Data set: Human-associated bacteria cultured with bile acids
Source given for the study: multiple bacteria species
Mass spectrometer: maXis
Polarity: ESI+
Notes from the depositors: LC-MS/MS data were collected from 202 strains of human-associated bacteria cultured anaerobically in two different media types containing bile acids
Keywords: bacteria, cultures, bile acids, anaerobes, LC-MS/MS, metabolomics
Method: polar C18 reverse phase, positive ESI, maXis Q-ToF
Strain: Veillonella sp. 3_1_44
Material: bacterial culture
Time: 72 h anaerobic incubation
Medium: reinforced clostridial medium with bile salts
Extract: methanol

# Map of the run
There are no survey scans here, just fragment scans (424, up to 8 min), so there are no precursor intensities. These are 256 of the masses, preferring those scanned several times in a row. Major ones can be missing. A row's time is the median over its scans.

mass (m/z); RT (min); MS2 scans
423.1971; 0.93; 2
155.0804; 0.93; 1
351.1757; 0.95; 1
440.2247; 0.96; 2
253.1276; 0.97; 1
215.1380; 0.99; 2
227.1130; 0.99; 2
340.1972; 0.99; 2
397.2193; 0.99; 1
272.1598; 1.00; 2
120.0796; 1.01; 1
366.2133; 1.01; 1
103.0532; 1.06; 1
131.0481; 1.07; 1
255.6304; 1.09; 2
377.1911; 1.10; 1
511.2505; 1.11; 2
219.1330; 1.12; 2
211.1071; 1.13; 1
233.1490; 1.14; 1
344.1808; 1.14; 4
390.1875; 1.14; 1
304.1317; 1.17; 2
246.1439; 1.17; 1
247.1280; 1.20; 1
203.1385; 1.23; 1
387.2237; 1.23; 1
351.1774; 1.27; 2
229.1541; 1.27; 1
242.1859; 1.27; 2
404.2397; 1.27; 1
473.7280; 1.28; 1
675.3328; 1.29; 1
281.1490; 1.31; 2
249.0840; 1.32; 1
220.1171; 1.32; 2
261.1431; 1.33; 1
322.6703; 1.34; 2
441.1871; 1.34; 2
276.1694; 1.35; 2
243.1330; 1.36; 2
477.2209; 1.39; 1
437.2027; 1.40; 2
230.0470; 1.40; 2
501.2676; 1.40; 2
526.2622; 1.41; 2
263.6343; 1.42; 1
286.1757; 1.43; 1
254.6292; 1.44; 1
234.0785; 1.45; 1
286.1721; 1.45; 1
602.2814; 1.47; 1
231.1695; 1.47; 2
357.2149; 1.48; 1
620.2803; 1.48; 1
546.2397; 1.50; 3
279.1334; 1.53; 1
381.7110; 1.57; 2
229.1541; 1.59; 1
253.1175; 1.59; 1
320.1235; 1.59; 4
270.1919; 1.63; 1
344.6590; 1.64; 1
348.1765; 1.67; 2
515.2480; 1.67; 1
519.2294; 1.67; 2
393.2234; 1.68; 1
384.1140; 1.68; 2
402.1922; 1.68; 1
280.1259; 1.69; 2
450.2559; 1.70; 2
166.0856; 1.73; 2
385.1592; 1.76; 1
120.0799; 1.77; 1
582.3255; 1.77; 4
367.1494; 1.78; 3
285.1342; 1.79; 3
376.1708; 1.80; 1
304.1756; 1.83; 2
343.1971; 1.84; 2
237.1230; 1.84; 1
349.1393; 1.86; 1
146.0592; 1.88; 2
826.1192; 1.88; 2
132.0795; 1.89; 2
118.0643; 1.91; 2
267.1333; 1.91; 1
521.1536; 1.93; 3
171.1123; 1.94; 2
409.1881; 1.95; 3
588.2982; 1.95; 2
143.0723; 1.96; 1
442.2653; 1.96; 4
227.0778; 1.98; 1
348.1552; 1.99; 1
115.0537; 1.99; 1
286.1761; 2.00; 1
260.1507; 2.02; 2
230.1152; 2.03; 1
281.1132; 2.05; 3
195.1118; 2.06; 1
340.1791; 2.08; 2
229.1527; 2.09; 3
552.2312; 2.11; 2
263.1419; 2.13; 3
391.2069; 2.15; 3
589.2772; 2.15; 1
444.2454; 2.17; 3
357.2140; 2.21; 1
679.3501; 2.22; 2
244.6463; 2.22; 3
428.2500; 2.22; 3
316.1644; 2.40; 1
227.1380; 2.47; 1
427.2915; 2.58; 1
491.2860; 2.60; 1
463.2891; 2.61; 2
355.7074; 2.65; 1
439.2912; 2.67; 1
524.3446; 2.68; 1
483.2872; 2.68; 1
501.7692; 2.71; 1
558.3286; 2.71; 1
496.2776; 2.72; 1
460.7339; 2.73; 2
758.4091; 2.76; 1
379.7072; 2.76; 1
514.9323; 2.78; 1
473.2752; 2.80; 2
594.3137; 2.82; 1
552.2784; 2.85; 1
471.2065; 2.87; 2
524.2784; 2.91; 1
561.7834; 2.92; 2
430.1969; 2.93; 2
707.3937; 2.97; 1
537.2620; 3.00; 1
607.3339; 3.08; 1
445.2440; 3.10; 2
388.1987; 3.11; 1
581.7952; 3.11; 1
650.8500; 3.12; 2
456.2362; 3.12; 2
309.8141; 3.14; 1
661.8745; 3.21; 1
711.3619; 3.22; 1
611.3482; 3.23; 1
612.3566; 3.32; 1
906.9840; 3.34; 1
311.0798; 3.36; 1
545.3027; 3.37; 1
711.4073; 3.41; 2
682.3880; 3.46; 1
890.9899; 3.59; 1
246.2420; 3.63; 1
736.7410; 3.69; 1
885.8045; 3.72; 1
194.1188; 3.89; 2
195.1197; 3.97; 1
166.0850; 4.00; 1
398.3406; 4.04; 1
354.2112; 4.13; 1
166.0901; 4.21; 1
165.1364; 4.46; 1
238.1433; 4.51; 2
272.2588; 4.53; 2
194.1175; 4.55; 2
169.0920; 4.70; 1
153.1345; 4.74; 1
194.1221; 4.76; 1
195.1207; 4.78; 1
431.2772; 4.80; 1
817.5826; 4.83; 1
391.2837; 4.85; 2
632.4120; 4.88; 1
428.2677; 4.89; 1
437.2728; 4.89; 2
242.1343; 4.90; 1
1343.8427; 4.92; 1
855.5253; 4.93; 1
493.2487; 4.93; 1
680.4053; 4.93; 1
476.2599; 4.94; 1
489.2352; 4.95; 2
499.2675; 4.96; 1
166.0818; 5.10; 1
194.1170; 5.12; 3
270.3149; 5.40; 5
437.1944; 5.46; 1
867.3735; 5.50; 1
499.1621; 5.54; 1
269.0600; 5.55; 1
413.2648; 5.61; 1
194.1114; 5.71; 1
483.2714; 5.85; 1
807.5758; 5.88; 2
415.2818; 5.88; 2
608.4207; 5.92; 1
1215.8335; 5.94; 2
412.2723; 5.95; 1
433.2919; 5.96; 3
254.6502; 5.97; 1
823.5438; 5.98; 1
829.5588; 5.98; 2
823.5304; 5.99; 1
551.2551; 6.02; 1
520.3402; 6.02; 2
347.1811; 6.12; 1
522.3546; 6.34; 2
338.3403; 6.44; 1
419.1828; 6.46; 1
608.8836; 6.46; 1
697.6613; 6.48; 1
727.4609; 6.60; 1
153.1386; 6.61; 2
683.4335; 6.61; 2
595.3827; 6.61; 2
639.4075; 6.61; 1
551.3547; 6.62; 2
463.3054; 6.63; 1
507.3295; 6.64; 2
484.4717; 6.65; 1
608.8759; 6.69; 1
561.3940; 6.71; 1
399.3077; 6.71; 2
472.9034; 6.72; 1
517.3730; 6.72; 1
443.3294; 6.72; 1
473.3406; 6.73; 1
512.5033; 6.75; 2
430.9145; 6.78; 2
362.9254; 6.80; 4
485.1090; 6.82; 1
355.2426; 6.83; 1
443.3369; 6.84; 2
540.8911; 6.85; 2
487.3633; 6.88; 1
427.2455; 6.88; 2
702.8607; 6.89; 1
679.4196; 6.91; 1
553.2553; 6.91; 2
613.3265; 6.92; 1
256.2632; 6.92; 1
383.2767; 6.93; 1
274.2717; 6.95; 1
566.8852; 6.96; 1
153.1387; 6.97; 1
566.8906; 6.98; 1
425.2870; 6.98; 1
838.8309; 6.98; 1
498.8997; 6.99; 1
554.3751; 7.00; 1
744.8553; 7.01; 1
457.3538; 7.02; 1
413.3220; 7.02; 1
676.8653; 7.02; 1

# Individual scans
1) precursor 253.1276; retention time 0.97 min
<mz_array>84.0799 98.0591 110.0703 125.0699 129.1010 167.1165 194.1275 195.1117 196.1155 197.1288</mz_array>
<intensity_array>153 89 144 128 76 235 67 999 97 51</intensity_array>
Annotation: [M+H]+ of C11H16N4O3; a weak lead is Pro-His, O=C(O)C(Cc1cnc[nH]1)NC(=O)C1CCCN1 or something close to it. Likely class: Carboxylic acids and derivatives.
Peak assignments:
- m/z 84.0799 C5H10N+ (loss of C6H7N3O3)
- m/z 110.0703 C5H8N3+ (loss of C6H9NO3)
- m/z 195.1117 C10H15N2O2+ (loss of CH2N2O)
- m/z 197.1288 C10H17N2O2+ (loss of CN2O)
Ranked candidates for C11H16N4O3 [M+H]+:
- Pro-His, O=C(O)C(Cc1cnc[nH]1)NC(=O)C1CCCN1, p=0.39
- Histidylproline, NC(Cc1c[nH]cn1)C(=O)N1CCCC1C(=O)O, p=0.06
- other, p=0.55

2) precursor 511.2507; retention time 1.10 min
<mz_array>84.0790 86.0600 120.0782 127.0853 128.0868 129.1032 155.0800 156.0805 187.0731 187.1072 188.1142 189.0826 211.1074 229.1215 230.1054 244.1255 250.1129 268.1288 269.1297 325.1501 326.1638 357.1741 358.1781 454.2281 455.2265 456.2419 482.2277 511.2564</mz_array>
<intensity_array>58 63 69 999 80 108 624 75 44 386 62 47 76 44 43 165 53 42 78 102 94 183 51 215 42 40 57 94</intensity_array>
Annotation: [M+H]+ of C22H34N6O8; a weak lead is CC(NC(=O)C1CCCN1C(=O)CNC(=O)C1CC(O)CN1C(=O)C1CCCN1C(=O)CN)C(=O)O or something close to it. Likely class: Polypeptides.
Peak assignments:
- m/z 86.0600 C4H8NO+
- m/z 129.1032 C6H13N2O+
- m/z 155.0800 C5H9N5O+•
- m/z 187.0731 C8H7N6+
- m/z 187.1072 C8H15N2O3+
- m/z 188.1142 C6H14N5O2+
- m/z 211.1074 C10H15N2O3+
- m/z 229.1215 C15H17O2+
- m/z 244.1255 C5H18N5O6+
- m/z 268.1288 C12H18N3O4+
- m/z 269.1297 C16H17N2O2+
- m/z 325.1501 C14H21N4O5+ (loss of C8H14N2O3)
- m/z 357.1741 C10H25N6O8+ (loss of C12H10)
- m/z 454.2281 C20H32N5O7+ (loss of C2H3NO)
- m/z 455.2265 C19H31N6O7+ (loss of C3H4O)
- m/z 511.2564 C22H35N6O8+ (precursor)
Ranked candidates for C22H34N6O8 [M+H]+:
- CC(NC(=O)C1CCCN1C(=O)CNC(=O)C1CC(O)CN1C(=O)C1CCCN1C(=O)CN)C(=O)O, p=0.35
- other, p=0.65

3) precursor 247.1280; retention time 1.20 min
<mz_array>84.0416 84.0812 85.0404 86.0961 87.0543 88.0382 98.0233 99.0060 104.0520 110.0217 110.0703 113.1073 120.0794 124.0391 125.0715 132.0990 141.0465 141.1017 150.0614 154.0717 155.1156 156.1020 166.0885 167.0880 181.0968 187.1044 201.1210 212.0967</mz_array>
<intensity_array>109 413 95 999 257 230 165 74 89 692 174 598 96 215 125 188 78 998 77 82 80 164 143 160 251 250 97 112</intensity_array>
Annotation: [M+H]+ of C10H18N2O5; a weak lead is aspartylleucine, CC(C)CC(NC(=O)C(N)CC(=O)O)C(=O)O or something close to it. Likely class: Carboxylic acids and derivatives.
Peak assignments:
- m/z 84.0812 C5H10N+ (loss of C5H9NO5)
- m/z 85.0404 C3H5N2O+ (loss of C7H14O4)
- m/z 86.0961 C5H12N+ (loss of C5H7NO5)
- m/z 87.0543 C3H7N2O+ (loss of C7H12O4)
- m/z 98.0233 C4H4NO2+ (loss of C6H15NO3)
- m/z 113.1073 C6H13N2+ (loss of C4H6O5)
- m/z 124.0391 C6H6NO2+
- m/z 125.0715 C6H9N2O+ (loss of C4H10O4)
- m/z 141.1017 C7H13N2O+ (loss of C3H6O4)
- m/z 154.0717 C4H12NO5+ (loss of C6H7N)
- m/z 156.1020 C8H14NO2+ (loss of C2H5NO3)
- m/z 181.0968 C9H13N2O2+

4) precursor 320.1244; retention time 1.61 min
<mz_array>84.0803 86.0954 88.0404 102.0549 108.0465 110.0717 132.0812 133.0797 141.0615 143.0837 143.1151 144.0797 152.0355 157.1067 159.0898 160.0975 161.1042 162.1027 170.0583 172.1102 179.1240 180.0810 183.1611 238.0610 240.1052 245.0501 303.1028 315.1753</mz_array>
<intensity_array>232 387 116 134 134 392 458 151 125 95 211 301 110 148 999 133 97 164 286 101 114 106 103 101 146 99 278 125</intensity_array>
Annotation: C15H18N3O5+; most likely C15H17N3O5 as [M+H]+. No structure assigned. Likely class: Carboxylic acids and derivatives.
Peak assignments:
- m/z 84.0803 C5H10N+
- m/z 102.0549 C4H8NO2+
- m/z 110.0717 C5H8N3+
- m/z 132.0812 C9H10N+ (loss of C6H8N2O5)
- m/z 160.0975 C7H14NO3+ (loss of C8H4N2O2)
- m/z 162.1027 C9H12N3+ (loss of C6H6O5)
- m/z 170.0583 C8H10O4+•
- m/z 180.0810 C13H10N+ (loss of C2H8N2O5)
- m/z 238.0610 C13H8N3O2+
Ranked candidates for C15H17N3O5 [M+H]+:
- Tryptophyl-Aspartate, NC(Cc1c[nH]c2ccccc12)C(=O)NC(CC(=O)O)C(=O)O, p=0.39
- aspartyltryptophan, NC(CC(=O)O)C(=O)NC(Cc1c[nH]c2ccccc12)C(=O)O, p=0.04
- CC(NC(=O)C(N)Cc1c[nH]c2ccccc12)(C(=O)O)C(=O)O (in silico), p=0.04
- other, p=0.53

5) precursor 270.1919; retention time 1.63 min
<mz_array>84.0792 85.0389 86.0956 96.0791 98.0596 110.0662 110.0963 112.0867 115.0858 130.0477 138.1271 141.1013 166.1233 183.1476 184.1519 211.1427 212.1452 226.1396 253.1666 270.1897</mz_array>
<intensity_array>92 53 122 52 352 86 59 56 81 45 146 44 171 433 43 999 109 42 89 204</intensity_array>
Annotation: [M+H]+ of C12H23N5O2; a weak lead is cyclo(L-Leu-Arg), CC(C)CC1NC(=O)C(CCCNC(=N)N)NC1=O or something close to it. Likely class: Carboxylic acids and derivatives.
Peak assignments:
- m/z 85.0389 C3H5N2O+ (loss of C9H19N3O)
- m/z 86.0956 C5H12N+ (loss of C7H12N4O2)
- m/z 98.0596 C5H8NO+ (loss of C7H16N4O)
- m/z 110.0963 C7H12N+ (loss of C5H12N4O2)
- m/z 112.0867 C5H10N3+ (loss of C7H14N2O2)
- m/z 115.0858 C5H11N2O+ (loss of C7H13N3O)
- m/z 138.1271 C9H16N+ (loss of C3H8N4O2)
- m/z 166.1233 C10H16NO+ (loss of C2H8N4O)
- m/z 211.1427 C9H17N5O+•
- m/z 253.1666 C12H21N4O2+ (loss of NH3)
- m/z 270.1897 C12H24N5O2+ (precursor)
Ranked candidates for C12H23N5O2 [M+H]+:
- cyclo(L-Leu-Arg), CC(C)CC1NC(=O)C(CCCNC(=N)N)NC1=O, p=0.44
- CCC(C)C1NC(=O)C(CCCNC(=N)N)NC1=O (in silico), p=0.07
- other, p=0.49

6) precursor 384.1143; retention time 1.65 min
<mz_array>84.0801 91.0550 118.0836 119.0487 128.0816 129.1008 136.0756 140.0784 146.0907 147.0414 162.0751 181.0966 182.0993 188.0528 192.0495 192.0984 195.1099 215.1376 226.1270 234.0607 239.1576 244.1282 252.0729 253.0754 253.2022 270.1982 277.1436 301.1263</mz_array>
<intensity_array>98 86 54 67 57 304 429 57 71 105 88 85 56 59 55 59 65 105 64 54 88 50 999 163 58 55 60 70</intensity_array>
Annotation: [M+H]+ of C14H17N5O8, probably S-N6-succinyladenosine, O=C(O)CC(Nc1ncnc2c1ncn2C1OC(CO)C(O)C1O)C(=O)O.
Peak assignments:
- m/z 84.0801 C5H10N+
- m/z 91.0550 C7H7+
- m/z 119.0487 C8H7O+
- m/z 128.0816 C5H10N3O+
- m/z 136.0756 C8H10NO+
- m/z 162.0751 C6H12NO4+
- m/z 181.0966 C9H13N2O2+
- m/z 192.0495 C6H10NO6+ (loss of C8H8N4O2)
- m/z 192.0984 C6H14N3O4+ (loss of C8H4N2O4)
- m/z 252.0729 C9H10N5O4+ (piece *n1cnc2c(NC(CC(=O)O)C(=O)O)ncnc21)
Ranked candidates for C14H17N5O8 [M+H]+:
- S-N6-succinyladenosine, O=C(O)CC(Nc1ncnc2c1ncn2C1OC(CO)C(O)C1O)C(=O)O, p=0.79
- other, p=0.21

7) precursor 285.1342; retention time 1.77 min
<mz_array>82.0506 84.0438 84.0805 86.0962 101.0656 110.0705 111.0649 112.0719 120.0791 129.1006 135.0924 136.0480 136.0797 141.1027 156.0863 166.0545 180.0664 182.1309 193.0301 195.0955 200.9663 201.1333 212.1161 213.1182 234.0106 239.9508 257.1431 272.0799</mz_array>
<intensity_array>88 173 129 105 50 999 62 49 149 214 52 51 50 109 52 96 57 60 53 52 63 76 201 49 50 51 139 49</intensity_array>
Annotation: C15H17N4O2+; most likely C15H16N4O2 as [M+H]+. No structure assigned. A better scan would help confirm this.
Peak assignments:
- m/z 84.0438 C4H6NO+
- m/z 84.0805 C5H10N+
- m/z 86.0962 C5H12N+ (loss of C10H5N3O2)
- m/z 110.0705 C5H8N3+ (loss of C10H9NO2)
- m/z 135.0924 C8H11N2+ (loss of C7H6N2O2)
- m/z 141.1027 C7H13N2O+ (loss of C8H4N2O)
Ranked candidates for C15H16N4O2 [M+H]+:
- CYCLO(-HIS-PHE), O=C1NC(Cc2cnc[nH]2)C(=O)NC1Cc1ccccc1, p=0.15
- other, p=0.85

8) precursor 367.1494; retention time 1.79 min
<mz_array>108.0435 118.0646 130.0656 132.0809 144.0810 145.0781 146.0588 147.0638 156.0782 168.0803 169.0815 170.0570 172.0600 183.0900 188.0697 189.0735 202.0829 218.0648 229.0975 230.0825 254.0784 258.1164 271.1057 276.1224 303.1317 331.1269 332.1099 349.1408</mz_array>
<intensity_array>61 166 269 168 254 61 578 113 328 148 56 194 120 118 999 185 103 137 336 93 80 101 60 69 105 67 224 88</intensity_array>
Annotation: [M+H]+ of C17H22N2O7, probably 1-beta-D-Glucopyranosyl-L-tryptophan, NC(Cc1cn(C2OC(CO)C(O)C(O)C2O)c2ccccc12)C(=O)O. Likely class: Nucleoside and nucleotide analogues.
Peak assignments:
- m/z 108.0435 C6H6NO+
- m/z 118.0646 C8H8N+
- m/z 130.0656 C9H8N+ indolylmethyl (quinolinium)
- m/z 132.0809 C9H10N+
- m/z 144.0810 C10H10N+
- m/z 168.0803 C12H10N+ (loss of C5H13NO7)
- m/z 170.0570 C8H10O4+•
- m/z 172.0600 C7H10NO4+ (loss of C10H13NO3)
- m/z 183.0900 C9H13NO3+•
- m/z 188.0697 C11H10NO2+ (loss of C6H13NO5)
- m/z 218.0648 C8H12NO6+ (loss of C9H11NO)
- m/z 229.0975 C13H13N2O2+ (loss of C4H10O5)
- m/z 230.0825 C13H12NO3+ (loss of C4H11NO4)
- m/z 276.1224 C15H18NO4+ (loss of C2H5NO3)
- m/z 303.1317 C13H21NO7+•
- m/z 331.1269 C17H19N2O5+ (loss of 2 H2O)
- m/z 349.1408 C17H21N2O6+ (loss of H2O)
Ranked candidates for C17H22N2O7 [M+H]+:
- 1-beta-D-Glucopyranosyl-L-tryptophan, NC(Cc1cn(C2OC(CO)C(O)C(O)C2O)c2ccccc12)C(=O)O, p=0.71
- Tryptophan 2-C-mannoside, NC(Cc1c(C2OC(CO)C(O)C(O)C2O)[nH]c2ccccc12)C(=O)O, p=0.09
- other, p=0.20

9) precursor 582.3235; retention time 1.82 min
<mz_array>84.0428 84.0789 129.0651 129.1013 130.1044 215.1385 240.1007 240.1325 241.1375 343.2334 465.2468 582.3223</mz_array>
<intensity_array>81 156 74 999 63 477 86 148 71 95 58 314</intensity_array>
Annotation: C26H44N7O8+; most likely C26H43N7O8 as [M+H]+. No structure assigned. Likely class: Polypeptides.
Peak assignments:
- m/z 129.0651 C5H9N2O2+
- m/z 129.1013 C6H13N2O+
- m/z 215.1385 C10H19N2O3+
- m/z 343.2334 C16H31N4O4+
- m/z 582.3223 C26H44N7O8+ (precursor)

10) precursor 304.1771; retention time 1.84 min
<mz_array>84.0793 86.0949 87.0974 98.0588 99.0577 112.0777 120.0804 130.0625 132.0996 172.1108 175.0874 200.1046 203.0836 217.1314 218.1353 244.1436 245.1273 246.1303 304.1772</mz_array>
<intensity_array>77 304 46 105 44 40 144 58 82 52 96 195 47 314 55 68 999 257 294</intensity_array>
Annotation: Likely N=C(N)NCCCC1NC(=O)C(Cc2ccccc2)NC1=O or a close isomer (C15H21N5O2, [M+H]+). Likely class: Carboxylic acids and derivatives.
Peak assignments:
- m/z 120.0804 C8H10N+ (loss of C7H12N4O2)
- m/z 175.0874 C10H11N2O+ (loss of C5H11N3O)
- m/z 200.1046 C11H12N4+•
- m/z 217.1314 C11H15N5+•
- m/z 244.1436 C14H18N3O+ (loss of CH4N2O)
- m/z 304.1772 C15H22N5O2+ (precursor)

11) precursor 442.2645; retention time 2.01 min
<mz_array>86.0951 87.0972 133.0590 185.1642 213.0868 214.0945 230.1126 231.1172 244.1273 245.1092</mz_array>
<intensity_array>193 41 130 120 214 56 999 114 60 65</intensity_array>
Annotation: C20H36N5O6+; most likely C20H35N5O6 as [M+H]+. No structure assigned.
Peak assignments:
- m/z 185.1642 C10H21N2O+
- m/z 213.0868 C9H13N2O4+
- m/z 230.1126 C9H16N3O4+
Ranked candidates for C20H35N5O6 [M+H]+:
- CCC(C)C(N)C(=O)NC(C(=O)N1CCCC1C(=O)NC(CC(N)=O)C(=O)O)C(C)C (in silico), p=0.10
- CC(C)CC(N)C(=O)NC(C(=O)N1CCCC1C(=O)NC(CC(N)=O)C(=O)O)C(C)C (in silico), p=0.07
- other, p=0.83

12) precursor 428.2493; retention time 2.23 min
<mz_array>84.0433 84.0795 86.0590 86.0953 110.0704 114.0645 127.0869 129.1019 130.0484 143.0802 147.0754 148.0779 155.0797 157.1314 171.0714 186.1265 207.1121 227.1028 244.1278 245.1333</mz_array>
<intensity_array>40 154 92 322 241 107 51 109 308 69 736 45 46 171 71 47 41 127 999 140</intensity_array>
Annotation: C19H34N5O6+; most likely C19H33N5O6 as [M+H]+. No structure assigned. Likely class: Polypeptides.
Peak assignments:
- m/z 110.0704 C5H8N3+
- m/z 127.0869 C6H11N2O+
- m/z 129.1019 C6H13N2O+
- m/z 207.1121 C11H15N2O2+
- m/z 227.1028 C10H15N2O4+
- m/z 244.1278 C10H18N3O4+ (loss of C9H16N2O2)
Ranked candidates for C19H33N5O6 [M+H]+:
- CCC(C)C(NC(=O)C(C)N)C(=O)N1CCCC1C(=O)NC(CCC(N)=O)C(=O)O (in silico), p=0.08
- CC(C)CC(NC(=O)C(C)N)C(=O)N1CCCC1C(=O)NC(CCC(N)=O)C(=O)O (in silico), p=0.05
- other, p=0.87

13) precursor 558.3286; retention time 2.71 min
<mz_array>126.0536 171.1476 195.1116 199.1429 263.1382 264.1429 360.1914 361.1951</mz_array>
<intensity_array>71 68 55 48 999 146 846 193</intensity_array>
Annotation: Likely CC(C)C(N)C(=O)NC(C(=O)N1CCCC1C(=O)N1CCCC1C(=O)NC(Cc1ccccc1)C(=O)O)C(C)C or a close isomer (C29H43N5O6, [M+H]+). Likely class: Polypeptides.
Peak assignments:
- m/z 263.1382 C14H19N2O3+
- m/z 360.1914 C19H26N3O4+ (loss of C10H18N2O2)

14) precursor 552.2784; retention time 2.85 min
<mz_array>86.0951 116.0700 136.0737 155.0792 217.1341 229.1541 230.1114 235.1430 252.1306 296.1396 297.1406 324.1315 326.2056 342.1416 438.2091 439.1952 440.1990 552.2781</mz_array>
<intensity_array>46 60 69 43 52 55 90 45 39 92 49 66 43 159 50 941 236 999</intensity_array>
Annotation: [M+Na]+ of C27H39N5O6; a weak lead is CCC(C)C(NC(=O)C1CCCN1C(=O)C(Cc1ccccc1)NC(=O)C1CCCN1C(=O)CN)C(=O)O or something close to it.
Peak assignments:
- m/z 116.0700 C5H10NO2+
- m/z 136.0737 C6H11NNaO+
- m/z 155.0792 C5H12N2NaO2+
- m/z 217.1341 C13H17N2O+
- m/z 229.1541 C11H21N2O3+
- m/z 230.1114 C7H17N3NaO4+
- m/z 438.2091 C21H29N5NaO4+ (loss of C6H10O2)
- m/z 552.2781 C27H39N5NaO6+ (precursor)
Ranked candidates for C27H39N5O6 [M+Na]+:
- CCC(C)C(NC(=O)C1CCCN1C(=O)C(Cc1ccccc1)NC(=O)C1CCCN1C(=O)CN)C(=O)O, p=0.11
- CC(C)CC(NC(=O)C1CCCN1C(=O)C(Cc1ccccc1)NC(=O)C1CCCN1C(=O)CN)C(=O)O, p=0.05
- other, p=0.84

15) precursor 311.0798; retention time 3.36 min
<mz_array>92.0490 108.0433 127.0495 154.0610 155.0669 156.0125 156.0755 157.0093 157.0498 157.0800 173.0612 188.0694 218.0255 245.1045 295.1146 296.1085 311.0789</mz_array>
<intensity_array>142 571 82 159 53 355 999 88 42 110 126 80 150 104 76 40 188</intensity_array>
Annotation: [M+H]+ of C12H14N4O4S, probably Sulfadimethoxine, COc1cc(NS(=O)(=O)c2ccc(N)cc2)nc(OC)n1.

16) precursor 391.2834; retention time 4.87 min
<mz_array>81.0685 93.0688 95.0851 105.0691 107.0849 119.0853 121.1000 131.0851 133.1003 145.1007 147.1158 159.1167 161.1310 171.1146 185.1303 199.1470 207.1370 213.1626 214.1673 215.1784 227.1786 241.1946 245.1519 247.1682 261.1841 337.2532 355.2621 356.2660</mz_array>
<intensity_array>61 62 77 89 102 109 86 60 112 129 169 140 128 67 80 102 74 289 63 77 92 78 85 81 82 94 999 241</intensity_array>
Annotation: Level 2: cholic acid | C24H40O5 | [M+H-H2O]+ | CC(CCC(=O)O)C1CCC2C3C(O)CC4CC(O)CCC4(C)C3CC(O)C12C The spectrum does not separate it from CC(CCC(=O)O)C1CCC2(O)C3C(O)CC4CC(O)CCC4(C)C3CCC12C. (Lipids and lipid-like molecules / Steroids and steroid derivatives).
Peak assignments:
- m/z 95.0851 C7H11+
- m/z 105.0691 C8H9+
- m/z 107.0849 C8H11+
- m/z 119.0853 C9H11+
- m/z 131.0851 C10H11+
- m/z 133.1003 C10H13+
- m/z 145.1007 C11H13+
- m/z 159.1167 C12H15+
- m/z 199.1470 C15H19+ (loss of C9H20O4)
- m/z 207.1370 C13H19O2+ (loss of C11H20O2)
- m/z 213.1626 C16H21+ (loss of C8H18O4)
- m/z 215.1784 C16H23+ (loss of C8H16O4)
- m/z 227.1786 C17H23+ (loss of C7H16O4)
- m/z 241.1946 C18H25+ (loss of C6H14O4)
- m/z 247.1682 C16H23O2+ (loss of C8H16O2)
- m/z 261.1841 C17H25O2+ (loss of C7H14O2)
- m/z 337.2532 C24H33O+ (loss of 3 H2O)
- m/z 355.2621 C24H35O2+ (loss of 2 H2O)

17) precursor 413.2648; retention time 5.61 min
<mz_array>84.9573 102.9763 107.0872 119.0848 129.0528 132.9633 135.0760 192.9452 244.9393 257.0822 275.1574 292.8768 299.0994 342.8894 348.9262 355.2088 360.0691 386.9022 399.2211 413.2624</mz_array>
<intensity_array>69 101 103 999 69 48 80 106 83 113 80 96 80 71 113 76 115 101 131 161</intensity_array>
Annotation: [M+Na]+ of C24H38O4; a weak lead is 7alpha-hydroxy-3-oxo-5beta-cholan-24-oate, CC(CCC(=O)O)C1CCC2C3C(O)CC4CC(=O)CCC4(C)C3CCC12C or something close to it. A better scan would help confirm this.
Peak assignments:
- m/z 119.0848 C9H11+
- m/z 129.0528 C4H10NaO3+
- m/z 413.2624 C24H38NaO4+ (precursor)
Ranked candidates for C24H38O4 [M+Na]+:
- 7alpha-hydroxy-3-oxo-5beta-cholan-24-oate, CC(CCC(=O)O)C1CCC2C3C(O)CC4CC(=O)CCC4(C)C3CCC12C, p=0.19
- CC(CCC(=O)O)C1CCC2C3CC(=O)C4CC(O)CCC4(C)C3CCC12C, p=0.12
- Apocholic acid, CC(CCC(=O)O)C1CCC2=C3CCC4CC(O)CCC4(C)C3CC(O)C21C, p=0.10
- 3beta-Hydroxy-11-oxo-5beta-cholan-24-oic Acid, CC(CCC(=O)O)C1CCC2C3CCC4CC(O)CCC4(C)C3C(=O)CC12C, p=0.05
- other, p=0.54

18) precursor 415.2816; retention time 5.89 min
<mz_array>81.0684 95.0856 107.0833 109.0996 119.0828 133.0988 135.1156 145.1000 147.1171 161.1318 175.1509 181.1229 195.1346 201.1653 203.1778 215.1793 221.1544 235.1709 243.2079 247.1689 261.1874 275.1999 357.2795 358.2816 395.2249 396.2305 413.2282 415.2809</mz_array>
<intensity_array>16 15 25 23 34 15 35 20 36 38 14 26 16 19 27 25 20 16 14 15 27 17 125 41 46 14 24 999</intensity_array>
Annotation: [M+Na]+ of C24H40O4: Deoxycholic acid, CC(CCC(=O)O)C1CCC2C3CCC4CC(O)CCC4(C)C3CC(O)C12C, or an isomer much like it. Likely class: Steroids and steroid derivatives.
Peak assignments:
- m/z 95.0856 C7H11+
- m/z 147.1171 C11H15+
- m/z 161.1318 C12H17+
- m/z 181.1229 C11H17O2+
- m/z 195.1346 C10H20NaO2+
- m/z 215.1793 C16H23+
- m/z 221.1544 C14H21O2+ (loss of C10H19NaO2)
- m/z 247.1689 C16H23O2+ (loss of C8H17NaO2)
- m/z 275.1999 C18H27O2+ (loss of C6H13NaO2)
- m/z 357.2795 C24H37O2+
- m/z 415.2809 C24H40NaO4+ (precursor)
Ranked candidates for C24H40O4 [M+Na]+:
- Deoxycholic acid, CC(CCC(=O)O)C1CCC2C3CCC4CC(O)CCC4(C)C3CC(O)C12C, p=0.44
- CC(CCC(=O)O)C1CCC2C3CCC4CC(O)CCC4(C)C3C(O)CC12C, p=0.06
- ChenoDeoxyCholic acid, CC(CCC(=O)O)C1CCC2C3C(O)CC4CC(O)CCC4(C)C3CCC12C, p=0.05
- CC(CCC(=O)O)C1CC(O)C2C3CCC4CC(O)CCC4(C)C3CCC12C, p=0.03
- Avideoxycholic acid, CC(CCC(=O)O)C1C(O)CC2C3CCC4CC(O)CCC4(C)C3CCC21C, p=0.03
- other, p=0.39

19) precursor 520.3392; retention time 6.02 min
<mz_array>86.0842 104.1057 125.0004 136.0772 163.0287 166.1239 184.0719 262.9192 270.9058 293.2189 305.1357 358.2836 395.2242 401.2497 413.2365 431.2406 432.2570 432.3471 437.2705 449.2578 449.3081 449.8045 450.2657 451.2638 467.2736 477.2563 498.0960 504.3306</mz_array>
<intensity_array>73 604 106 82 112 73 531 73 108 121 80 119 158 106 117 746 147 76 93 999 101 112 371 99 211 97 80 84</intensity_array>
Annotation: [M+H]+ of LPC 18:2, C26H50NO7P (rule-based lipid annotation).
Peak assignments:
- m/z 125.0004 C2H6O4P+
- m/z 431.2406 C21H38NO6P+•

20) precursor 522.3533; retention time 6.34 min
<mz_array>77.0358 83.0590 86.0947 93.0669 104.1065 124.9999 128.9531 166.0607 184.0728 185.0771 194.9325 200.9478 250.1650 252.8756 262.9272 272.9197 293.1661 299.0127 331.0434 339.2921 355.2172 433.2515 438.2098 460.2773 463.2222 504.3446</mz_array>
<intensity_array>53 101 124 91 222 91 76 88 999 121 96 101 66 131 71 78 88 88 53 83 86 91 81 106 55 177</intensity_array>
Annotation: lysophosphatidylcholine; LPC 18:1; C26H52NO7P; [M+H]+.
Peak assignments:
- m/z 104.1065 C5H14NO+
- m/z 124.9999 C2H6O4P+
- m/z 184.0728 C5H15NO4P+
- m/z 504.3446 C26H51NO6P+ (loss of H2O)

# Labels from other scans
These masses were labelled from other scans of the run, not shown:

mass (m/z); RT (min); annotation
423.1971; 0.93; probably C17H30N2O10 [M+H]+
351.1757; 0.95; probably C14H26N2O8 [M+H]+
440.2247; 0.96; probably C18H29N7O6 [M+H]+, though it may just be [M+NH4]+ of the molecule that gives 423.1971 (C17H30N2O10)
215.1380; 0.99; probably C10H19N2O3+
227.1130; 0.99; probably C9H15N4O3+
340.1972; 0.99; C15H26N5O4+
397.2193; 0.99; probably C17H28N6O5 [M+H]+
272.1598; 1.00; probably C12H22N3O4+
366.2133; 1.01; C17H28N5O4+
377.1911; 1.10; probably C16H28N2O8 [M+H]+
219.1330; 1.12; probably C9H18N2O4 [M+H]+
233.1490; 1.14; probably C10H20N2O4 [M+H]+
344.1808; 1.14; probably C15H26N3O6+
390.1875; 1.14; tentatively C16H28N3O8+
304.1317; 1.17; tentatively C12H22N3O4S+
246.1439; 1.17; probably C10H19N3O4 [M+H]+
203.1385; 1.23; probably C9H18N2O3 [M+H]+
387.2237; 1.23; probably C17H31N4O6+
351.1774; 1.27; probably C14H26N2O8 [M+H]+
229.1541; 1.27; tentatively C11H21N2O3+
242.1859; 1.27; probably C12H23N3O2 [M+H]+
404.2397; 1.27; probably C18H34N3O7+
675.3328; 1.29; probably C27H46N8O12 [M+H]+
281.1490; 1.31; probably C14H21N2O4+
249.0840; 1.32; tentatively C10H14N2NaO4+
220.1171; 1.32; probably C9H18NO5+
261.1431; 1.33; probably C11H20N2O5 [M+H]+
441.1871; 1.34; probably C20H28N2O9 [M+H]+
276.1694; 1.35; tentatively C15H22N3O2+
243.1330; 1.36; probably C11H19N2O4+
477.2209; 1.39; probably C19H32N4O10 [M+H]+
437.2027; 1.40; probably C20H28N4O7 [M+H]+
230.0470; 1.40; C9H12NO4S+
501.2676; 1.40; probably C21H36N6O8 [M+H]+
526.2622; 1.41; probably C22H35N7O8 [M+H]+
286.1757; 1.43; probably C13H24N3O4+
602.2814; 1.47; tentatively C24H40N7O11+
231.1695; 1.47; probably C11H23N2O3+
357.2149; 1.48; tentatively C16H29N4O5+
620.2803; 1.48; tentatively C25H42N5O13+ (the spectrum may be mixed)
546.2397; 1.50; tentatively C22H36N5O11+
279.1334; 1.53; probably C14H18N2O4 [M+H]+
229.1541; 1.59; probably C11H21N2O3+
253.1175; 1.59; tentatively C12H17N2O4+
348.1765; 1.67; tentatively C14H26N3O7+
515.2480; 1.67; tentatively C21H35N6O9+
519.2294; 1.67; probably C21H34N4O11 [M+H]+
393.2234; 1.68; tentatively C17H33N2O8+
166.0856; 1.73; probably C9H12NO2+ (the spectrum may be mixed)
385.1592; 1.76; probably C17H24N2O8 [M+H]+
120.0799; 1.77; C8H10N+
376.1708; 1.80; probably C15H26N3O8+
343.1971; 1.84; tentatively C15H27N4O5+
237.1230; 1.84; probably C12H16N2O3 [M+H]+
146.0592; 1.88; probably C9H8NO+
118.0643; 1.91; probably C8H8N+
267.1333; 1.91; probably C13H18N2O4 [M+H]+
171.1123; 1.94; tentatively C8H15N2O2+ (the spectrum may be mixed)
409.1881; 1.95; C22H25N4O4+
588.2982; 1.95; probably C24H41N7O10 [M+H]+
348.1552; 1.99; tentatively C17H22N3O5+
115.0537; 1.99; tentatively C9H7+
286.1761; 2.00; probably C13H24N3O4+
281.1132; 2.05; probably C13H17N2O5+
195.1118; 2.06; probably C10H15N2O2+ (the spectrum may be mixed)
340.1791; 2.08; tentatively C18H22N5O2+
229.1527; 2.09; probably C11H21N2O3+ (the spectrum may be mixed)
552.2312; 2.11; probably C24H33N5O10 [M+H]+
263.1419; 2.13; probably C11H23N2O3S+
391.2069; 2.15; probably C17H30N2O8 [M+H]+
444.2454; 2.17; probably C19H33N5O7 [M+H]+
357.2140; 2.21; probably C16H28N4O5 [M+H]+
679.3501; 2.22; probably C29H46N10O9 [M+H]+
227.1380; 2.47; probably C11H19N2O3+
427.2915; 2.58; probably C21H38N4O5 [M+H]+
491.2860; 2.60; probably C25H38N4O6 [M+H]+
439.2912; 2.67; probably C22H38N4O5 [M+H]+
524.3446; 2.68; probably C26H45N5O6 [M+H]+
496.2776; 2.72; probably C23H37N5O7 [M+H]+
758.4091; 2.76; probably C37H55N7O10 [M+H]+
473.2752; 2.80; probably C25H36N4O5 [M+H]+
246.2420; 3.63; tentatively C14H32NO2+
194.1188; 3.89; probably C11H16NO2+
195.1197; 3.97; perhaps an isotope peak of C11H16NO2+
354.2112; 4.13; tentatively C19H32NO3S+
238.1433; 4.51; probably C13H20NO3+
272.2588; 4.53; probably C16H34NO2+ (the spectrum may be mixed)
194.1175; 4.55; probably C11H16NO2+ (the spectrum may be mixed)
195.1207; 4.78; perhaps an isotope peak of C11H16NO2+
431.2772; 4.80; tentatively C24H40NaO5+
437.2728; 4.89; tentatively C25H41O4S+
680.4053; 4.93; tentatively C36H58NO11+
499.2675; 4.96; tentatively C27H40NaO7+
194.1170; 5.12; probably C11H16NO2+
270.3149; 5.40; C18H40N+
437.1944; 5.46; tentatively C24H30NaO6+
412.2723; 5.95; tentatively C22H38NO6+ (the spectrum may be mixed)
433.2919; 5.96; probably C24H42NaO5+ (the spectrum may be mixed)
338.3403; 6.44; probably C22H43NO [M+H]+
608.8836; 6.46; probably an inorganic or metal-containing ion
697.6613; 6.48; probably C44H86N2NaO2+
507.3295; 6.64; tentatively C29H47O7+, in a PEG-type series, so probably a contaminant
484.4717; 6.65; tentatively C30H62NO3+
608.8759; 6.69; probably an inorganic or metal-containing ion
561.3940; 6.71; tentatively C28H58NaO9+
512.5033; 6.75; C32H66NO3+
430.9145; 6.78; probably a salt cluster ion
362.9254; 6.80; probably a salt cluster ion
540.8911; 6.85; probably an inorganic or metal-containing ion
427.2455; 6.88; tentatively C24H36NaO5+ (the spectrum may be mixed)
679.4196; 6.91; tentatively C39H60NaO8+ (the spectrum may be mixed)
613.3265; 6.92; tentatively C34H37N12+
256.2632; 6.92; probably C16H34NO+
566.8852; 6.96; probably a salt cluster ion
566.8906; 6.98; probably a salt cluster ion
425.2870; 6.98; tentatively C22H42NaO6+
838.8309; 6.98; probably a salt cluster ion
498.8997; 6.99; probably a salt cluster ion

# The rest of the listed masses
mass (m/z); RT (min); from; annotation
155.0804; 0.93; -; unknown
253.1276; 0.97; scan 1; tentatively Pro-His or an isomer, C11H16N4O3 [M+H]+
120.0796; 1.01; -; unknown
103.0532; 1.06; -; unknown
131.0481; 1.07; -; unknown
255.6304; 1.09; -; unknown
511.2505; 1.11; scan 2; tentatively CC(NC(=O)C1CCCN1C(=O)CNC(=O)C1CC(O)CN1C(=O)C1CCCN1C(=O)CN)C(=O)O or an isomer, C22H34N6O8 [M+H]+
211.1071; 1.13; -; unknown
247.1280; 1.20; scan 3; tentatively aspartylleucine or an isomer, C10H18N2O5 [M+H]+
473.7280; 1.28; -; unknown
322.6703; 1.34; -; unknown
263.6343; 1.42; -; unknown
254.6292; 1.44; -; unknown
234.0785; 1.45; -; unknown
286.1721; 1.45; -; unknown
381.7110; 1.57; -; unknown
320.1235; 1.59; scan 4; probably C15H17N3O5 [M+H]+
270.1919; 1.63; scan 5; tentatively cyclo(L-Leu-Arg) or an isomer, C12H23N5O2 [M+H]+
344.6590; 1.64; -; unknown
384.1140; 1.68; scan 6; likely S-N6-succinyladenosine, C14H17N5O8 [M+H]+
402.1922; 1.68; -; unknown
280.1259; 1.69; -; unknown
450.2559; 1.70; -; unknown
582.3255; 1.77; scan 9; probably C26H43N7O8 [M+H]+
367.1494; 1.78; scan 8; likely 1-beta-D-Glucopyranosyl-L-tryptophan, C17H22N2O7 [M+H]+
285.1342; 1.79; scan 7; probably C15H16N4O2 [M+H]+
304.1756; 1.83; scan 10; likely N=C(N)NCCCC1NC(=O)C(Cc2ccccc2)NC1=O or an isomer, C15H21N5O2 [M+H]+
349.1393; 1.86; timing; probably [M+H-H2O]+ of the molecule that gives 367.1494 (likely 1-beta-D-Glucopyranosyl-L-tryptophan)
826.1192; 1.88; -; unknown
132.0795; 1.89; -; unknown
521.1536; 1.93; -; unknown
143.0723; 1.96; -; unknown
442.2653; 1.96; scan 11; probably C20H35N5O6 [M+H]+
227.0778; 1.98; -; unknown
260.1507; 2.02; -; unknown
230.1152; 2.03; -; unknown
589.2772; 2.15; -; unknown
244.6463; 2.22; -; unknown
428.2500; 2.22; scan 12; probably C19H33N5O6 [M+H]+
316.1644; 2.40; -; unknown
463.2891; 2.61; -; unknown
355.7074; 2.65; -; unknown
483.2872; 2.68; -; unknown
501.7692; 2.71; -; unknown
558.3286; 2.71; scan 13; likely CC(C)C(N)C(=O)NC(C(=O)N1CCCC1C(=O)N1CCCC1C(=O)NC(Cc1ccccc1)C(=O)O)C(C)C or an isomer, C29H43N5O6 [M+H]+
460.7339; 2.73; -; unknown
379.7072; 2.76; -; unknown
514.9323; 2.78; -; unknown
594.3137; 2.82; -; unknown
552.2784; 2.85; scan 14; tentatively CCC(C)C(NC(=O)C1CCCN1C(=O)C(Cc1ccccc1)NC(=O)C1CCCN1C(=O)CN)C(=O)O or an isomer, C27H39N5O6 [M+Na]+
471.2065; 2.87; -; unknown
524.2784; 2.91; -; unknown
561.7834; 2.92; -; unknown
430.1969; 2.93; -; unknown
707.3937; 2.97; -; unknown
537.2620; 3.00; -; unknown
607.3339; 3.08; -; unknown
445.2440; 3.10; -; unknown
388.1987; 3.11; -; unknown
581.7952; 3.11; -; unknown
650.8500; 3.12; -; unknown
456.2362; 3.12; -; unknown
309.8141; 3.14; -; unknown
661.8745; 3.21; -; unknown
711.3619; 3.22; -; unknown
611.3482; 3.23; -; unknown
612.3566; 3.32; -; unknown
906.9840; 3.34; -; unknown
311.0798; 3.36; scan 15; likely Sulfadimethoxine, C12H14N4O4S [M+H]+, often an added standard
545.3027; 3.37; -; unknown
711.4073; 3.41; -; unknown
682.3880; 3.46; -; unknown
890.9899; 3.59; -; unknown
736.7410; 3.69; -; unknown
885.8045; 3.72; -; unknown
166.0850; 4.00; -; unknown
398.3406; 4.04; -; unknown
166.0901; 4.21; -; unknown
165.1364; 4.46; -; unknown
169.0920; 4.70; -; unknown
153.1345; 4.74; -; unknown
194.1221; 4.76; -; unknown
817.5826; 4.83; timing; probably [2M+H]+ of the molecule that gives 391.2837 (putatively cholic acid or an isomer)
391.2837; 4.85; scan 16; putatively cholic acid or an isomer, C24H40O5 [M+H-H2O]+
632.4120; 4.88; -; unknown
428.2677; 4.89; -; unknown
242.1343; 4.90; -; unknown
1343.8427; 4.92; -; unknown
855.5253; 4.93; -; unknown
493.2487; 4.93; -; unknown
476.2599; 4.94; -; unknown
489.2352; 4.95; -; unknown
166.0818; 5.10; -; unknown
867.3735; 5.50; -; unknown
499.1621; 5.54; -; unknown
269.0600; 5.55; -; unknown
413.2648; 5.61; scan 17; tentatively 7alpha-hydroxy-3-oxo-5beta-cholan-24-oate or an isomer, C24H38O4 [M+Na]+
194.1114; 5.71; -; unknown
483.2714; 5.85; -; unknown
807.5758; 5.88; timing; probably [2M+Na]+ of the molecule that gives 415.2818 (Deoxycholic acid or an isomer)
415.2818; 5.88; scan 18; Deoxycholic acid or an isomer, C24H40O4 [M+Na]+
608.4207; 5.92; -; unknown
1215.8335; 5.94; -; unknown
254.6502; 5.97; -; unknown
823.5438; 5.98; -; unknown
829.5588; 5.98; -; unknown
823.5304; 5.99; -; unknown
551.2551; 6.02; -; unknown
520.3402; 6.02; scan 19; LPC 18:2, C26H50NO7P [M+H]+
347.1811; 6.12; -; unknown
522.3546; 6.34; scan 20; LPC 18:1, C26H52NO7P [M+H]+
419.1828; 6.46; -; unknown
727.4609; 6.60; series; likely an ethoxylated polymer, one of a series 44.026 Da apart in neutral mass
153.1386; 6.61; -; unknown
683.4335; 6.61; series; likely an ethoxylated polymer, one of a series 44.026 Da apart in neutral mass
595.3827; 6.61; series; likely an ethoxylated polymer, one of a series 44.026 Da apart in neutral mass
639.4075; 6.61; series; likely an ethoxylated polymer, one of a series 44.026 Da apart in neutral mass
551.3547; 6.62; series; likely an ethoxylated polymer, one of a series 44.026 Da apart in neutral mass
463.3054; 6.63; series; likely an ethoxylated polymer, one of a series 44.026 Da apart in neutral mass
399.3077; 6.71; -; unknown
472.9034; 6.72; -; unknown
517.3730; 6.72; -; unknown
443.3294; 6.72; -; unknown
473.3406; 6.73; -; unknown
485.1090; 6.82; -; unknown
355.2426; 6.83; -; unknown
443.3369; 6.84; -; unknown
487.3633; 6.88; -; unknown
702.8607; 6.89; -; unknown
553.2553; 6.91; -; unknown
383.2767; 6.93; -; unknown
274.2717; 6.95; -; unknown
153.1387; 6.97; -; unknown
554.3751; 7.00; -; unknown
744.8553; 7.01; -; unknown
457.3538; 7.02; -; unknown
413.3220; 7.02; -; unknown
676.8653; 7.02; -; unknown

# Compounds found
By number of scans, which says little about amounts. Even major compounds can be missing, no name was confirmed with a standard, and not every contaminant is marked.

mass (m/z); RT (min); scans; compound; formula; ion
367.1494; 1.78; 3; likely 1-beta-D-Glucopyranosyl-L-tryptophan; C17H22N2O7; [M+H]+
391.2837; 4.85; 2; putatively cholic acid or an isomer; C24H40O5; [M+H-H2O]+
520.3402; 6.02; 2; LPC 18:2; C26H50NO7P; [M+H]+
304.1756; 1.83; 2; likely N=C(N)NCCCC1NC(=O)C(Cc2ccccc2)NC1=O or an isomer; C15H21N5O2; [M+H]+
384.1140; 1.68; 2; likely S-N6-succinyladenosine; C14H17N5O8; [M+H]+
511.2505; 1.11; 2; tentatively CC(NC(=O)C1CCCN1C(=O)CNC(=O)C1CC(O)CN1C(=O)C1CCCN1C(=O)CN)C(=O)O or an isomer; C22H34N6O8; [M+H]+
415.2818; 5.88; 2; Deoxycholic acid or an isomer; C24H40O4; [M+Na]+
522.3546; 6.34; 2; LPC 18:1; C26H52NO7P; [M+H]+
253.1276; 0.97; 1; tentatively Pro-His or an isomer; C11H16N4O3; [M+H]+
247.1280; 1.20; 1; tentatively aspartylleucine or an isomer; C10H18N2O5; [M+H]+
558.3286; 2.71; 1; likely CC(C)C(N)C(=O)NC(C(=O)N1CCCC1C(=O)N1CCCC1C(=O)NC(Cc1ccccc1)C(=O)O)C(C)C or an isomer; C29H43N5O6; [M+H]+
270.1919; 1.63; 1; tentatively cyclo(L-Leu-Arg) or an isomer; C12H23N5O2; [M+H]+
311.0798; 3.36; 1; likely Sulfadimethoxine, often an added standard; C12H14N4O4S; [M+H]+
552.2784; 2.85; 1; tentatively CCC(C)C(NC(=O)C1CCCN1C(=O)C(Cc1ccccc1)NC(=O)C1CCCN1C(=O)CN)C(=O)O or an isomer; C27H39N5O6; [M+Na]+
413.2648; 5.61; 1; tentatively 7alpha-hydroxy-3-oxo-5beta-cholan-24-oate or an isomer; C24H38O4; [M+Na]+